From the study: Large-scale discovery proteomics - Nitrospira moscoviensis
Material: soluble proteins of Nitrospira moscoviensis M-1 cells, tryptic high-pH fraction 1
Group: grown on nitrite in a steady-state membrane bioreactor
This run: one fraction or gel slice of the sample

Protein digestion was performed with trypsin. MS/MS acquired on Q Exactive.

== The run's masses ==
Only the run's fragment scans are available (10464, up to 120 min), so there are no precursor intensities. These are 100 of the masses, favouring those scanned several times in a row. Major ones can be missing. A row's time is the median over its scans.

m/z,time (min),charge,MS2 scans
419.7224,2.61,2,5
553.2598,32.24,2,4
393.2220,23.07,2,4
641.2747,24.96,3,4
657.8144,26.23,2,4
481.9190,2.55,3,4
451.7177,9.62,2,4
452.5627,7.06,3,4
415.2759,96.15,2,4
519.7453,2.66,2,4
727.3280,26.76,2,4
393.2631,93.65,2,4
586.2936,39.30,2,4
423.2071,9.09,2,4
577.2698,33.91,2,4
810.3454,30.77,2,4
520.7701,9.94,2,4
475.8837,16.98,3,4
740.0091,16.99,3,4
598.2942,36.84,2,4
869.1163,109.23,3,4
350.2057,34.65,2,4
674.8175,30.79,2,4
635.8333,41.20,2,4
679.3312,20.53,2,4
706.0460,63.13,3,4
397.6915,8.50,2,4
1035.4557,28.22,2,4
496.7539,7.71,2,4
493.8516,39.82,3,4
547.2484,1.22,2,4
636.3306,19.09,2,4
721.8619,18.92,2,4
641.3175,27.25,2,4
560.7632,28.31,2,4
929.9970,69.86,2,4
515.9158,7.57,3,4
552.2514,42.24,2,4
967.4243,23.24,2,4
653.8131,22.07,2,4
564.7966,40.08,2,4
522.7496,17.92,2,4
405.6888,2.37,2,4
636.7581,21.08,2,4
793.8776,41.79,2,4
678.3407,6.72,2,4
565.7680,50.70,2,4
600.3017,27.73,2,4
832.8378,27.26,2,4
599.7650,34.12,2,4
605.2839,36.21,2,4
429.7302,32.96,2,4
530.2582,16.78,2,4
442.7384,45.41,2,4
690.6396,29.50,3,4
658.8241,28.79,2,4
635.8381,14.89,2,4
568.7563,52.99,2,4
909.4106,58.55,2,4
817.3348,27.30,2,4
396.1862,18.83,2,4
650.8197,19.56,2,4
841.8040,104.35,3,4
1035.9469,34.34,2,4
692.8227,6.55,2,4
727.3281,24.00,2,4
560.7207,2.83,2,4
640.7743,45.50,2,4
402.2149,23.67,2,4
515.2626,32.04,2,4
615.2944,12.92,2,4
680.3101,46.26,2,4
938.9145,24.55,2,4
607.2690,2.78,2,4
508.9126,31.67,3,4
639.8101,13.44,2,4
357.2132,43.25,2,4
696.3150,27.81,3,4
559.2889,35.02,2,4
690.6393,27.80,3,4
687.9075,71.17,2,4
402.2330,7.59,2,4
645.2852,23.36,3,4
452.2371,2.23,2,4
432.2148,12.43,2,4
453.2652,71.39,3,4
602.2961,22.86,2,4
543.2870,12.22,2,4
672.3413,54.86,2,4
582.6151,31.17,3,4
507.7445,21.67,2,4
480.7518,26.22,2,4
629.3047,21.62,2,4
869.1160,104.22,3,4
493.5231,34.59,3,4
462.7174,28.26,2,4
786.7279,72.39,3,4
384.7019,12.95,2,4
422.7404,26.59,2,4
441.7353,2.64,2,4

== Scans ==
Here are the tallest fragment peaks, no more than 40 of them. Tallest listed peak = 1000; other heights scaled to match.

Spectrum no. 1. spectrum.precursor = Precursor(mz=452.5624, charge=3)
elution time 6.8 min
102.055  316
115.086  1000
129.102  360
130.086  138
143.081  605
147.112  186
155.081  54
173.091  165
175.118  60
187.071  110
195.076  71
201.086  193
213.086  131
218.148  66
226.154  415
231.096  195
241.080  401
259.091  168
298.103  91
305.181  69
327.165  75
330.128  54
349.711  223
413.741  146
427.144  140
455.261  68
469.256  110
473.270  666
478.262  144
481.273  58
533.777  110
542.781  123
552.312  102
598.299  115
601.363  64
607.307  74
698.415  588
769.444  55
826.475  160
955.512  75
Ion assignments:
- 147.112: y1 +K
- 218.148: y2 +A
- 305.181: y3 +S
- 473.270: y5 +PA
- 601.363: y6 +K
- 698.415: y7 +P
- 349.711: y7^2+
- 826.475: y9 +GA
- 413.741: y9^2+
- 955.512: y10 +E
- 478.262: y10^2+
- 542.781: y11^2+ +E
- 607.307: y12^2+ +E
- 143.081: b2 +AA
- 129.102: y1-H2O
- 130.086: y1-NH3
- 455.261: y5-H2O
- 469.256: y10-H2O^2+
- 533.777: y11-H2O^2+
- 598.299: y12-H2O^2+
- 115.086: a2
- 173.091: int AE-CO
- 187.071: int EG
- 201.086: int AE
- 226.154: int PK
- 231.096: int EE-CO
- 241.080: int EE-H2O
- 259.091: int EE
- 327.165: int PASA
- 330.128: int AEE
- 481.273: int PKPAS
- 552.312: int PKPASA
- 102.055: immonium E
ID: AAEEEGAPKPASAK (0.99)
Protein: Uncharacterized protein (NITMOv2_1336, A0A0K2GA63)

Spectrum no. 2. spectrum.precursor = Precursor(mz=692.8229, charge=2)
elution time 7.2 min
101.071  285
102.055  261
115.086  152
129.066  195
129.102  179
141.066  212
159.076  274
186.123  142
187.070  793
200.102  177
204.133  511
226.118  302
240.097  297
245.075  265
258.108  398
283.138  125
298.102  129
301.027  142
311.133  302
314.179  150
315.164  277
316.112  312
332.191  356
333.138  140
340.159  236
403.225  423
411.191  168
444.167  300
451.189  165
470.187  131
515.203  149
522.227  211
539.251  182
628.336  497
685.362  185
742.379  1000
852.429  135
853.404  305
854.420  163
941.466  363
Ion assignments:
- 204.133: y2 +GK
- 332.191: y3 +Q
- 403.225: y4 +A
- 628.336: y6 +PQ
- 685.362: y7 +G
- 742.379: y8 +G
- 941.466: y10 +AQ
- 187.070: b2 +AD
- 316.112: b3 +E
- 444.167: b4 +Q
- 515.203: b5 +A
- 129.102: y1-H2O
- 186.123: y2-H2O
- 314.179: y3-H2O
- 315.164: y3-NH3
- 853.404: y9-NH3
- 298.102: b3-H2O
- 159.076: a2
- 200.102: int QA
- 226.118: int PQ
- 240.097: int EQ-H2O
- 245.075: int DE
- 258.108: int EQ
- 283.138: int GPQ
- 340.159: int QGGP
- 101.071: immonium Q
- 102.055: immonium E
ID: ADEQAQGGPQAQGK (0.99)
Protein: Iron-sulfur cluster carrier protein (mrp, A0A0K2GD16)

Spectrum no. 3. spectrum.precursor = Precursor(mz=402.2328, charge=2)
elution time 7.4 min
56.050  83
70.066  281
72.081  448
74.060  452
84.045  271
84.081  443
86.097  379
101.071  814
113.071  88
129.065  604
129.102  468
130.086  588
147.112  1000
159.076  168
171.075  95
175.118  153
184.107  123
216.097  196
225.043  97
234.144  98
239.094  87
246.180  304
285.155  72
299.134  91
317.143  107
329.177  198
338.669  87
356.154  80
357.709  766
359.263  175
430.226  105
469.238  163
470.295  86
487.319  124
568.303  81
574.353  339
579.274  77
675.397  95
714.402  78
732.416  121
Ion assignments:
- 147.112: y1 +K
- 246.180: y2 +V
- 359.263: y3 +L
- 487.319: y4 +Q
- 574.353: y5 +S
- 675.397: y6 +T
- 732.416: y7 +G
- 129.065: b2 +AG
- 317.143: b4 +TS
- 129.102: y1-H2O
- 130.086: y1-NH3
- 470.295: y4-NH3
- 357.709: y7-H2O^2+
- 299.134: b4-H2O
- 101.071: a2
- 159.076: int GT
- 216.097: int SQ
- 430.226: int TSQL
- 72.081: immonium V
- 74.060: immonium T
- 84.045: immonium Q-NH3
- 84.081: immonium K-NH3
- 86.097: immonium L/I
ID: AGTSQLVK (0.99)
Protein: Elongation factor Ts (tsf, A0A0K2GC36)

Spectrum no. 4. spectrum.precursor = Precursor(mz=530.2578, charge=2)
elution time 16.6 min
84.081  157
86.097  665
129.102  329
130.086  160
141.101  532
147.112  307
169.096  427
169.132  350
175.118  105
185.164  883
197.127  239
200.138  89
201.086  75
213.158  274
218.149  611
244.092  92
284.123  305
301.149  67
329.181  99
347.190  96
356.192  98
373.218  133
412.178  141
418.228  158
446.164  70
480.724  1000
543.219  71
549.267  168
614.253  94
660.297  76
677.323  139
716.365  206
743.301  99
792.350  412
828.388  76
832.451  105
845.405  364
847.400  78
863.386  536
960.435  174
Ion assignments:
- 147.112: y1 +K
- 218.149: y2 +A
- 347.190: y3 +E
- 418.228: y4 +A
- 549.267: y5 +M
- 677.323: y6 +Q
- 792.350: y7 +D
- 863.386: y8 +A
- 960.435: y9 +P
- 480.724: y9^2+
- 197.127: b2 +VP
- 129.102: y1-H2O
- 130.086: y1-NH3
- 200.138: y2-H2O
- 329.181: y3-H2O
- 660.297: y6-NH3
- 169.132: a2
- 141.101: int PA-CO
- 169.096: int PA
- 201.086: int AE
- 244.092: int DQ
- 284.123: int PAD
- 412.178: int PADQ
- 543.219: int PADQM
- 614.253: int PADQMA
- 84.081: immonium K-NH3
ID: VPADQMAEAK (0.99)
Protein: Putative Monoheme cytochrome c (NITMOv2_3685, A0A0K2GHH6)

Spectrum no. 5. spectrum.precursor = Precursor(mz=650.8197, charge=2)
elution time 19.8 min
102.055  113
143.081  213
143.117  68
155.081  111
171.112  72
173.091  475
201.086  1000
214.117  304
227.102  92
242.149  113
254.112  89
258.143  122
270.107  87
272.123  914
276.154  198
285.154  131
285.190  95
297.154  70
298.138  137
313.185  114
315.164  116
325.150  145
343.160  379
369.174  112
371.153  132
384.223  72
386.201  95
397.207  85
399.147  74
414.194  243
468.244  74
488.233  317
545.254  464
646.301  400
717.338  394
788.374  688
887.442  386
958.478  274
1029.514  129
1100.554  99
Ion assignments:
- 276.154: y2 +EK
- 488.233: y4 +PD
- 545.254: y5 +G
- 646.301: y6 +T
- 717.338: y7 +A
- 788.374: y8 +A
- 887.442: y9 +V
- 958.478: y10 +A
- 1029.514: y11 +A
- 1100.554: y12 +A
- 201.086: b2 +AE
- 272.123: b3 +A
- 343.160: b4 +A
- 414.194: b5 +A
- 258.143: y2-H2O
- 254.112: b3-H2O
- 325.150: b4-H2O
- 173.091: a2
- 315.164: a4
- 386.201: a5
- 143.081: int AA
- 143.117: int AV-CO
- 155.081: int GP
- 171.112: int AV
- 214.117: int AAA
- 242.149: int AAV
- 270.107: int GPD
- 313.185: int AAAV
- 371.153: int TGPD
- 399.147: int GPDE
- 102.055: immonium E
ID: AEAAAVAATGPDEK (0.99)
Protein: YokE-like PH domain-containing protein (NITMOv2_0928, A0A0K2G9U2)

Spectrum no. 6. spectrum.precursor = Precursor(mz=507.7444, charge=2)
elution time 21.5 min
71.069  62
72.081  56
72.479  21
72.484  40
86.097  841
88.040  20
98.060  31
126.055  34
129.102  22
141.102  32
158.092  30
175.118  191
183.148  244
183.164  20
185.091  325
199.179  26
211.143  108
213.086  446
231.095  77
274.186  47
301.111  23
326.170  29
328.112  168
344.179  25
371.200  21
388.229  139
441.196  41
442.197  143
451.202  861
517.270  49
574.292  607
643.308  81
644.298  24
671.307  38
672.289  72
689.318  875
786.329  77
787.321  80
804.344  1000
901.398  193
Ion assignments:
- 175.118: y1 +R
- 274.186: y2 +V
- 388.229: y3 +N
- 517.270: y4 +E
- 574.292: y5 +G
- 689.318: y6 +N[Deamidated]
- 804.344: y7 +D
- 901.398: y8 +P
- 451.202: y8^2+
- 211.143: b2 +LP
- 326.170: b3 +D
- 441.196: b4 +N[Deamidated]
- 158.092: y1-NH3
- 371.200: y3-NH3
- 671.307: y6-H2O
- 672.289: y6-NH3
- 786.329: y7-H2O
- 787.321: y7-NH3
- 442.197: y8-H2O^2+
- 183.148: a2
- 185.091: int PD-CO
- 213.086: int PD
- 301.111: int GEN
- 328.112: int PDN[Deamidated]
- 72.081: immonium V
- 86.097: immonium L/I
- 88.040: immonium D
ID: LPDN[Deamidated]GENVR (0.99)
Protein: 2-oxoglutarate:ferredoxin oxidoreductase delta subunit (forD, A0A0K2G932)

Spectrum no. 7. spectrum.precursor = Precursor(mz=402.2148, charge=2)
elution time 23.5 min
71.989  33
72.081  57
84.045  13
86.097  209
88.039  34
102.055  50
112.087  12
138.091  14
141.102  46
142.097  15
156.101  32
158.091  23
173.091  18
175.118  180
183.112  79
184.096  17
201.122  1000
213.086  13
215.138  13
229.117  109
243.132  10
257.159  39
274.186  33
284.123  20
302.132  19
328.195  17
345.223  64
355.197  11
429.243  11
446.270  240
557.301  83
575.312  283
Ion assignments:
- 175.118: y1 +R
- 274.186: y2 +V
- 345.223: y3 +A
- 446.270: y4 +T
- 575.312: y5 +E
- 229.117: b2 +DL
- 158.091: y1-NH3
- 257.159: y2-NH3
- 328.195: y3-NH3
- 429.243: y4-NH3
- 557.301: y5-H2O
- 88.039: a1
- 201.122: a2
- 173.091: int TA
- 215.138: int LE-CO
- 243.132: int LE
- 284.123: int ETA-H2O
- 302.132: int ETA
- 72.081: immonium V
- 84.045: immonium E-H2O
- 86.097: immonium L/I
- 102.055: immonium E
- 112.087: immonium R-NH3
ID: DLETAVR (0.99)
Protein: Nitrogen regulatory protein PII (glnB, A0A0K2G9Q0)

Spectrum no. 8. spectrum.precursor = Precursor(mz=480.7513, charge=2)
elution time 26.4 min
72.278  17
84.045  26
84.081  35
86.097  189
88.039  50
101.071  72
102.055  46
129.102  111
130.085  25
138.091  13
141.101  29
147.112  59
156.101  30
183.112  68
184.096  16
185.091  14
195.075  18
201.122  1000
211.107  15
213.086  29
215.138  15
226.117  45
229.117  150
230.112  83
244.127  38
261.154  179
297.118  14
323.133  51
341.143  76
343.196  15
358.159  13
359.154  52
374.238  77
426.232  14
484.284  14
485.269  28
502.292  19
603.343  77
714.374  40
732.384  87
Ion assignments:
- 147.112: y1 +K
- 261.154: y2 +N
- 374.238: y3 +I
- 502.292: y4 +Q
- 603.343: y5 +T
- 732.384: y6 +E
- 229.117: b2 +DL
- 358.159: b3 +E
- 129.102: y1-H2O
- 130.085: y1-NH3
- 244.127: y2-NH3
- 484.284: y4-H2O
- 485.269: y4-NH3
- 714.374: y6-H2O
- 211.107: b2-H2O
- 88.039: a1
- 201.122: a2
- 230.112: int TQ
- 341.143: int ETQ-H2O
- 343.196: int TQI
- 359.154: int ETQ
- 84.045: immonium E-H2O
- 84.081: immonium K-NH3
- 86.097: immonium L/I
- 101.071: immonium Q
- 102.055: immonium E
ID: DLETQINK (0.99)
Protein: peptidylprolyl isomerase (NITMOv2_4628, A0A0K2GJH1)

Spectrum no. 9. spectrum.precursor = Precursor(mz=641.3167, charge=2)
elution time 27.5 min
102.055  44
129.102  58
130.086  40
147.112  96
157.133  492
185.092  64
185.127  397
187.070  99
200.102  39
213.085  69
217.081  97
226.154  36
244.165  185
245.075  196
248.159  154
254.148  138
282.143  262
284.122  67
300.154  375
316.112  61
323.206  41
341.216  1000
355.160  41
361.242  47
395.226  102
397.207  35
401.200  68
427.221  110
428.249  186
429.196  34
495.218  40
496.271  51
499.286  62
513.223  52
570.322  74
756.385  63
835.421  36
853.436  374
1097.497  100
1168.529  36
Ion assignments:
- 147.112: y1 +K
- 244.165: y2 +P
- 341.216: y3 +P
- 428.249: y4 +S
- 499.286: y5 +A
- 570.322: y6 +A
- 756.385: y8 +DA
- 853.436: y9 +P
- 427.221: y9^2+
- 1097.497: y11 +DE
- 185.127: b2 +LA
- 300.154: b3 +D
- 429.196: b4 +E
- 129.102: y1-H2O
- 130.086: y1-NH3
- 226.154: y2-H2O
- 323.206: y3-H2O
- 835.421: y9-H2O
- 282.143: b3-H2O
- 157.133: a2
- 401.200: a4
- 185.092: int SP
- 187.070: int AD
- 213.085: int PD
- 217.081: int DE-CO
- 245.075: int DE
- 284.122: int PDA
- 316.112: int ADE
- 355.160: int PDAA
- 102.055: immonium E
ID: LADEPDAAASPPK (0.99)
Protein: Uncharacterized protein (NITMOv2_4834, A0A0K2GKQ2)

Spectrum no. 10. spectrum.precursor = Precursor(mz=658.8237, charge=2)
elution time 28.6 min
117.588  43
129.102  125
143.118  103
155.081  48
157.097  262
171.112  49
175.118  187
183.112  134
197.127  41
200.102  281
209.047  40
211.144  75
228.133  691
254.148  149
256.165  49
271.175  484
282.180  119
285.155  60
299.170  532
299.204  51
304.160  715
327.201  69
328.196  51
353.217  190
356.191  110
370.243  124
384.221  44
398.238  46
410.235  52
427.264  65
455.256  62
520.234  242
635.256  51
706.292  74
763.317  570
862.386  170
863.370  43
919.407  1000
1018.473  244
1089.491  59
Ion assignments:
- 175.118: y1 +R
- 304.160: y2 +E
- 520.234: y4 +TD
- 635.256: y5 +D
- 706.292: y6 +A
- 763.317: y7 +G
- 862.386: y8 +V
- 919.407: y9 +G
- 1018.473: y10 +V
- 157.097: b2 +VG
- 228.133: b3 +A
- 299.170: b4 +A
- 398.238: b5 +V
- 455.256: b6 +G
- 129.102: a2
- 271.175: a4
- 370.243: a5
- 427.264: a6
- 143.118: int AV-CO
- 171.112: int AV
- 200.102: int GAA
- 256.165: int VGV
- 285.155: int GVGA
- 327.201: int AVGV
ID: VGAAVGVGADTDER (0.99)
Protein: Inosine-5'-monophosphate dehydrogenase (guaB, A0A0K2G9X3)

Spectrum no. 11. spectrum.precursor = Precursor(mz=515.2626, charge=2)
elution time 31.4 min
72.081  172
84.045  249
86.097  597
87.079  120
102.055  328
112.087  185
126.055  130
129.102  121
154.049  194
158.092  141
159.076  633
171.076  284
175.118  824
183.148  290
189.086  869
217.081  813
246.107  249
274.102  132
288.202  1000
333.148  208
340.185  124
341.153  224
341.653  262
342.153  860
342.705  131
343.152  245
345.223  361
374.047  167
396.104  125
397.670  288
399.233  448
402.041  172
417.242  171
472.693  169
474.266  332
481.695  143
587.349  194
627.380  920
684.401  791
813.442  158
Ion assignments:
- 175.118: y1 +R
- 288.202: y2 +I
- 417.242: y3 +E
- 474.266: y4 +G
- 587.349: y5 +L
- 684.401: y6 +P
- 342.705: y6^2+
- 813.442: y7 +E
- 217.081: b2 +TD
- 158.092: y1-NH3
- 399.233: y3-H2O
- 189.086: a2
- 340.185: int EPL
- 84.045: immonium E-H2O
- 86.097: immonium L/I
- 102.055: immonium E
- 112.087: immonium R-NH3
ID: TDEPLGEIR (0.99)
Protein: CopG family transcriptional regulator (NITMOv2_3938, A0A0K2GH82)

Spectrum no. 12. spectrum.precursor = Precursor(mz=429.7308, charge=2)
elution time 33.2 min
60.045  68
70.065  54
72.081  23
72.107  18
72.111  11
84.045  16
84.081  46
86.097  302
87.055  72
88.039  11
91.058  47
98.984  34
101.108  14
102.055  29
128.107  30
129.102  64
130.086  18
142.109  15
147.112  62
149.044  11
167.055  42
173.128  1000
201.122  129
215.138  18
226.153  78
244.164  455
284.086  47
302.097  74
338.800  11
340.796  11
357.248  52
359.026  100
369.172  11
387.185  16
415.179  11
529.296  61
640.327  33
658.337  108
Ion assignments:
- 147.112: y1 +K
- 244.164: y2 +P
- 357.248: y3 +L
- 529.296: y5 +GD
- 658.337: y6 +E
- 201.122: b2 +SL
- 387.185: b4 +EG
- 129.102: y1-H2O
- 130.086: y1-NH3
- 226.153: y2-H2O
- 640.327: y6-H2O
- 369.172: b4-H2O
- 60.045: a1
- 173.128: a2
- 284.086: int EGD-H2O
- 302.097: int EGD
- 415.179: int LEGD
- 70.065: immonium P
- 84.045: immonium E-H2O
- 84.081: immonium K-NH3
- 86.097: immonium L/I
- 88.039: immonium D
- 101.108: immonium K
- 102.055: immonium E
ID: SLEGDLPK (0.99)
Protein: Glycine--tRNA ligase beta subunit (glyS, A0A0K2GG37)

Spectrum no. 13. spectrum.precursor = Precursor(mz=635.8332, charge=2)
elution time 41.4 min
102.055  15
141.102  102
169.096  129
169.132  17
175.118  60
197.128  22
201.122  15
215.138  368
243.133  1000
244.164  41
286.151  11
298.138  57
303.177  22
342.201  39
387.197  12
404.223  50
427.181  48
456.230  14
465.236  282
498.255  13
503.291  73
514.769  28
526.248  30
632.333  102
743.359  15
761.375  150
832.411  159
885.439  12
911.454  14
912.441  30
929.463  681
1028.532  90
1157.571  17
Ion assignments:
- 175.118: y1 +R
- 303.177: y2 +Q
- 404.223: y3 +T
- 503.291: y4 +V
- 632.333: y5 +E
- 761.375: y6 +E
- 832.411: y7 +A
- 929.463: y8 +P
- 465.236: y8^2+
- 1028.532: y9 +V
- 514.769: y9^2+
- 1157.571: y10 +E
- 243.133: b2 +IE
- 342.201: b3 +V
- 286.151: y2-NH3
- 387.197: y3-NH3
- 743.359: y6-H2O
- 911.454: y8-H2O
- 912.441: y8-NH3
- 456.230: y8-H2O^2+
- 215.138: a2
- 141.102: int PA-CO
- 169.096: int PA
- 169.132: int VP-CO
- 197.128: int VP
- 201.122: int VT
- 298.138: int PAE
- 427.181: int PAEE
- 526.248: int PAEEV
- 102.055: immonium E
ID: IEVPAEEVTQR (0.99)
Protein: Trigger factor (tig, A0A0K2G6S9)

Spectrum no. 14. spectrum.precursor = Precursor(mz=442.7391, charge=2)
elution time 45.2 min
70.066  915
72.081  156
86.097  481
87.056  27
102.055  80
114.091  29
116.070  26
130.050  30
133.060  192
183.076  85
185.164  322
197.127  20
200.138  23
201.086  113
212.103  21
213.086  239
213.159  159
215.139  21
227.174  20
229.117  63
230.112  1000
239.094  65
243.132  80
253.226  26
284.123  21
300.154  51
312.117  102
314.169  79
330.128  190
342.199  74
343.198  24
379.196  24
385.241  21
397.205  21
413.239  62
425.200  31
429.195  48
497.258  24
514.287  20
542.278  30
Ion assignments:
- 133.060: y1 +N
- 230.112: y2 +P
- 343.198: y3 +I
- 213.159: b2 +LV
- 342.199: b3 +E
- 413.239: b4 +A
- 542.278: b5 +E
- 212.103: y2-H2O
- 213.086: y2-NH3
- 185.164: a2
- 385.241: a4
- 514.287: a5
- 183.076: int EA-H2O
- 201.086: int EA
- 215.139: int EI-CO
- 229.117: int VE
- 243.132: int EI
- 300.154: int VEA
- 312.117: int EAE-H2O
- 314.169: int AEI
- 330.128: int EAE
- 429.195: int VEAE
- 70.066: immonium P
- 72.081: immonium V
- 86.097: immonium L/I
- 87.056: immonium N
- 102.055: immonium E
ID: LVEAEIPN (0.99)
Protein: Activator of Hsp90 ATPase 1 family protein (NITMOv2_1380, A0A0K2GB41)

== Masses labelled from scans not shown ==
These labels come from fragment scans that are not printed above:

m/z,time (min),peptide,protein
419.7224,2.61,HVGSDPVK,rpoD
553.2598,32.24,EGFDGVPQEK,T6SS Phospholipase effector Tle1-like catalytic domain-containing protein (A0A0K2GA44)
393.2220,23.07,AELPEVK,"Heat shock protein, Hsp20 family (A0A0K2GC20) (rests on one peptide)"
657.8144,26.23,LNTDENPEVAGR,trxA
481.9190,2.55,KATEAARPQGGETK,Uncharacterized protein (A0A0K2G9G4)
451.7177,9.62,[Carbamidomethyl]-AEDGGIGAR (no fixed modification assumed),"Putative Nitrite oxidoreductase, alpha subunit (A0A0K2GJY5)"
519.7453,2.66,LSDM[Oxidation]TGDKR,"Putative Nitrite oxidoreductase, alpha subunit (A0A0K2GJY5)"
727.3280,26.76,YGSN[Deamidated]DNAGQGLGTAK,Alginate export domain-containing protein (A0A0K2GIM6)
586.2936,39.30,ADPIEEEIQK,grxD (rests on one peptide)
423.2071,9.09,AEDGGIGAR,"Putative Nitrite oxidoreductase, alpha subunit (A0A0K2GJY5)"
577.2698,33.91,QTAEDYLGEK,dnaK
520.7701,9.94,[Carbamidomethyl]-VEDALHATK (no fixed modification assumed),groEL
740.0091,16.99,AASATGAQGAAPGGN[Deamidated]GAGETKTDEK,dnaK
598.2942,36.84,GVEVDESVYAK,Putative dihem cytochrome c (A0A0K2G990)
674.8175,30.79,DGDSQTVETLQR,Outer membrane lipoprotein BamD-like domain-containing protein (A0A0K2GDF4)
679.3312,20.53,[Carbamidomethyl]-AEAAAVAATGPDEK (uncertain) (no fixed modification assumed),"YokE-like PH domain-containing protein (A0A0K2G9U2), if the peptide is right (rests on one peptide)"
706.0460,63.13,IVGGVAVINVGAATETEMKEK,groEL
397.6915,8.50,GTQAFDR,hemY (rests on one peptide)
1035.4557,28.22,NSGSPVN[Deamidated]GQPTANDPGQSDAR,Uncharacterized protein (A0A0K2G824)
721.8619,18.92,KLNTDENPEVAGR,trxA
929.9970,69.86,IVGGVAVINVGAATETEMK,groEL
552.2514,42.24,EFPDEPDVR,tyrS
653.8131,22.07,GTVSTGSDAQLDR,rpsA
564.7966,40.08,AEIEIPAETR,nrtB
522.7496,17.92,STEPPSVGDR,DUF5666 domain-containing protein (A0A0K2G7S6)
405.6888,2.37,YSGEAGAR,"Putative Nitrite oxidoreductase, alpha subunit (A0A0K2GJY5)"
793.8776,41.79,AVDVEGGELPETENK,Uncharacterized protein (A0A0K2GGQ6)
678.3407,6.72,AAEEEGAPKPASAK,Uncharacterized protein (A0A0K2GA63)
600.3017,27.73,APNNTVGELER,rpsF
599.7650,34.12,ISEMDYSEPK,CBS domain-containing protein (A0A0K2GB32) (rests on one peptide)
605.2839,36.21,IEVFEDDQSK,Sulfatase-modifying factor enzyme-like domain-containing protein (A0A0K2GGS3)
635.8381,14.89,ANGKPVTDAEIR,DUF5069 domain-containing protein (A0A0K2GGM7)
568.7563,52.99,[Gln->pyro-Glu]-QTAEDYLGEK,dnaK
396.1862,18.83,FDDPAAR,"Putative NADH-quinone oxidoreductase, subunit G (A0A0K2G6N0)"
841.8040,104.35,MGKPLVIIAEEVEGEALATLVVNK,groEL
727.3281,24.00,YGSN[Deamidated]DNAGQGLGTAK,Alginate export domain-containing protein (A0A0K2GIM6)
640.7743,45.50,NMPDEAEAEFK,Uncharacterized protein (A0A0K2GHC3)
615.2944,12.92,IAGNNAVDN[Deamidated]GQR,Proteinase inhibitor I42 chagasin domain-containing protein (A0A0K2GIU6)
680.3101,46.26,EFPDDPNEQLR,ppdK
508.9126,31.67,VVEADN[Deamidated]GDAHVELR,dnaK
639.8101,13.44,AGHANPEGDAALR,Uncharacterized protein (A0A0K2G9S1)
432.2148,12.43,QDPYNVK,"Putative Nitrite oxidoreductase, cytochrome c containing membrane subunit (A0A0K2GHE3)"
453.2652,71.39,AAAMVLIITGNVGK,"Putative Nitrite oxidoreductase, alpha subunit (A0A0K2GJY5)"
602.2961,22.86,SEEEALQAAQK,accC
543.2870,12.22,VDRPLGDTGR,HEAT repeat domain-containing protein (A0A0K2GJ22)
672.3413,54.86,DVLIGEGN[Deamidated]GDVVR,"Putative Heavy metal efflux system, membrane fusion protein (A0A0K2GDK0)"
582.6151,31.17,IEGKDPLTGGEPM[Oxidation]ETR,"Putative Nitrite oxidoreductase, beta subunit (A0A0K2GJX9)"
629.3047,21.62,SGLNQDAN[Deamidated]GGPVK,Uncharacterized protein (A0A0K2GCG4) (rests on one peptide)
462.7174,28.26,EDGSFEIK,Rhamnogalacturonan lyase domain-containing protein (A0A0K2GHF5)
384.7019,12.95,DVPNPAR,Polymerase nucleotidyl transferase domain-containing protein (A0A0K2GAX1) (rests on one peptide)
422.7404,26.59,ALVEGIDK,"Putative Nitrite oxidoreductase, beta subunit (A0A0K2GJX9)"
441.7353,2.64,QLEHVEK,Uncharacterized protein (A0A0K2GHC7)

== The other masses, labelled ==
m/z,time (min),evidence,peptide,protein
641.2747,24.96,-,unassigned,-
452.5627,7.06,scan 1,AAEEEGAPKPASAK,Uncharacterized protein (A0A0K2GA63)
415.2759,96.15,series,"likely a PEG-type polymer or detergent, in a series with steps of C2H4O",-
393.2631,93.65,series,"likely a PEG-type polymer or detergent, in a series with steps of C2H4O",-
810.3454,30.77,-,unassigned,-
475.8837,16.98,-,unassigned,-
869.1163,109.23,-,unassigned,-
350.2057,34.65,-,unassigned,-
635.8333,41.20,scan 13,IEVPAEEVTQR,tig
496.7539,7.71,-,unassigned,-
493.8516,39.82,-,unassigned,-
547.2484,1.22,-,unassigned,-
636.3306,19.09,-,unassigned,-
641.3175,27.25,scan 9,LADEPDAAASPPK,Uncharacterized protein (A0A0K2GKQ2)
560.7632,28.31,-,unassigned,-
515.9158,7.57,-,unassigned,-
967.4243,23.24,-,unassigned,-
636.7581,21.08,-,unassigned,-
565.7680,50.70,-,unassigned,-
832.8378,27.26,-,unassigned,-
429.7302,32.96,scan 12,SLEGDLPK,glyS
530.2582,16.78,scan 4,VPADQMAEAK,Putative Monoheme cytochrome c (A0A0K2GHH6)
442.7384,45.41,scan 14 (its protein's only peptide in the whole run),LVEAEIPN,Activator of Hsp90 ATPase 1 family protein (A0A0K2GB41) (rests on one peptide)
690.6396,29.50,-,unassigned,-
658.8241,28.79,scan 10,VGAAVGVGADTDER,guaB
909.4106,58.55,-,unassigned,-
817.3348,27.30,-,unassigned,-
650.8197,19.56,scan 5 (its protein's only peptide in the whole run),AEAAAVAATGPDEK,YokE-like PH domain-containing protein (A0A0K2G9U2) (rests on one peptide)
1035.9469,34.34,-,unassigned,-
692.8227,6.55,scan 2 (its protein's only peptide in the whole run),ADEQAQGGPQAQGK,mrp (rests on one peptide)
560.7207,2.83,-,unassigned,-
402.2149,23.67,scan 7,DLETAVR,glnB
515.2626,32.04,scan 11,TDEPLGEIR,CopG family transcriptional regulator (A0A0K2GH82)
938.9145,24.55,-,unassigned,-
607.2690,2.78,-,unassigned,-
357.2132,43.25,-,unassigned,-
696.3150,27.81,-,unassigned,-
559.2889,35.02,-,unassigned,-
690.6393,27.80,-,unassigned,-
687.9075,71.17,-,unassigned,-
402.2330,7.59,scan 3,AGTSQLVK,tsf
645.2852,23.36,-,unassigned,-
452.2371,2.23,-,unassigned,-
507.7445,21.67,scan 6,LPDN[Deamidated]GENVR,forD
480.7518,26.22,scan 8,DLETQINK,peptidylprolyl isomerase (A0A0K2GJH1)
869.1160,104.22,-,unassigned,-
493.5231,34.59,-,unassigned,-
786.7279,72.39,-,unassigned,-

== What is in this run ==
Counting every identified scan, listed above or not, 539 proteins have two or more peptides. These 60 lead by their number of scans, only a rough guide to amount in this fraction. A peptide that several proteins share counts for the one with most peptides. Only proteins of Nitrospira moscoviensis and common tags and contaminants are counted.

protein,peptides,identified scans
"Chaperonin GroEL (groEL, A0A0K2G9S5)",30,123
"Putative Nitrite oxidoreductase, alpha subunit (NITMOv2_4538, A0A0K2GJY5)",22,76
"Chaperone protein DnaK (dnaK, A0A0K2GDF1)",17,63
"Putative Nitrite oxidoreductase, membrane subunit (NITMOv2_3624, A0A0K2GGE5)",6,47
"Plastocyanin-like domain-containing protein (NITMOv2_3660, A0A0K2GHG0)",18,34
"Putative Tol-Pal system protein YbgF (Modular protein) (NITMOv2_3694, A0A0K2GGL8)",16,32
"Glutamine synthetase (glnA, A0A0K2G9R8)",8,28
"Putative Nitrite oxidoreductase, cytochrome c containing membrane subunit (NITMOv2_3640, A0A0K2GHE3)",10,24
"Uncharacterized protein (NITMOv2_1336, A0A0K2GA63)",5,24
"Pyruvate, phosphate dikinase (ppdK, A0A0K2GF53)",10,22
"Uncharacterized protein (NITMOv2_1768, A0A0K2GB67)",7,22
"OmpA-like domain-containing protein (NITMOv2_2507, A0A0K2GD97)",12,21
"Putative dihem cytochrome c (NITMOv2_0741, A0A0K2G990)",10,20
"Uncharacterized protein (NITMOv2_0568, A0A0K2G824)",6,20
"DNA-directed RNA polymerase subunit beta' (rpoC, A0A0K2G9J9)",12,19
"Putative Nitrite oxidoreductase, beta subunit (NITMOv2_4533, A0A0K2GJX9)",8,19
"Multifunctional fusion protein (rplJL, A0A0K2G9H7)",9,18
"DNA-directed RNA polymerase subunit beta (rpoB, A0A0K2GAJ6)",10,17
"Uncharacterized protein (NITMOv2_3620, A0A0K2GHC3)",6,17
"Small ribosomal subunit protein uS2 (rpsB, A0A0K2GB56)",6,17
"Elongation factor Ts (tsf, A0A0K2GC36)",8,16
"Alginate export domain-containing protein (NITMOv2_4425, A0A0K2GIM6)",7,16
"Cyanate hydratase (cynS, A0A0K2GAS4)",7,16
"Rhamnogalacturonan lyase domain-containing protein (NITMOv2_3655, A0A0K2GHF5)",6,16
"LysM domain-containing protein (NITMOv2_2298, A0A0K2GCW8)",9,15
"Lon protease (lon, A0A0K2GGH6)",8,15
"Small ribosomal subunit protein bS1 (rpsA, A0A0K2G782)",8,15
"DNA-directed RNA polymerase subunit alpha (rpoA, A0A0K2G9L2)",8,15
"Nitrogen regulatory protein PII (glnB, A0A0K2G9Q0)",7,15
"Putative Ferredoxin-NADP(+) reductase (NITMOv2_2087, A0A0K2GCC5)",6,15
"Isocitrate dehydrogenase [NADP] (idh, A0A0K2G8E9)",10,14
"Uncharacterized protein (NITMOv2_0954, A0A0K2G8V4)",7,14
"Trigger factor (tig, A0A0K2G6S9)",6,14
"Thioredoxin (trxA, A0A0K2GBA9)",3,14
"Small ribosomal subunit protein bS6 (rpsF, A0A0K2G8Z5)",3,14
"DNA gyrase subunit A (gyrA, A0A0K2G694)",7,13
"Biotin carboxylase (accC, A0A0K2GCB2)",7,13
"ATP synthase subunit b (atpF, A0A0K2GI75)",9,12
"UDP-glucose/GDP-mannose dehydrogenase family protein (NITMOv2_3370, A0A0K2GGL3)",8,12
"Transcription termination factor Rho (rho, A0A0K2G8R5)",7,12
"Transcription termination/antitermination protein NusA (nusA, A0A0K2GIS2)",6,12
"Iron-sulfur cluster insertion protein ErpA 2 (erpA, A0A0K2GHP6)",3,12
"Peroxiredoxin (bcp2, A0A0K2GIB3)",2,12
"Signal transduction response regulator, receiver domain (NITMOv2_0172, A0A0K2G7M4)",2,12
"Negative regulator of genetic competence ClpC/MecB (clpC, A0A0K2GD33)",8,11
"Bifunctional uridylyltransferase/uridylyl-removing enzyme (glnD, A0A0K2GAR8)",7,11
"Probable transcriptional regulatory protein NITMOv2_0348 (NITMOv2_0348, A0A0K2G732)",4,11
"Chaperone protein ClpB (clpB, A0A0K2GCG7)",9,10
"Ribonuclease Y (rny, A0A0K2GHX4)",9,10
"Translation initiation factor IF-2 (infB, A0A0K2GJQ7)",6,10
"Putative Heavy metal efflux system, membrane fusion protein (NITMOv2_2615, A0A0K2GDK0)",6,10
"Putative Acriflavine resistance protein A (NITMOv2_2411, A0A0K2GCZ0)",6,10
"histidine kinase (NITMOv2_0173, A0A0K2G6N9)",5,10
"Glycine--tRNA ligase beta subunit (glyS, A0A0K2GG37)",5,10
"Polyribonucleotide nucleotidyltransferase (pnp, A0A0K2GJQ2)",5,10
"Inosine-5'-monophosphate dehydrogenase (guaB, A0A0K2G9X3)",4,10
"ATP synthase subunit beta (atpD, A0A0K2G7Z8)",4,10
"Uncharacterized protein (NITMOv2_0252, A0A0K2G6U1)",4,10
"K(+)-insensitive pyrophosphate-energized proton pump (hppA, A0A0K2GGC2)",6,9
"Putative Cell division protein ZapB (NITMOv2_4173, A0A0K2GHV9)",6,9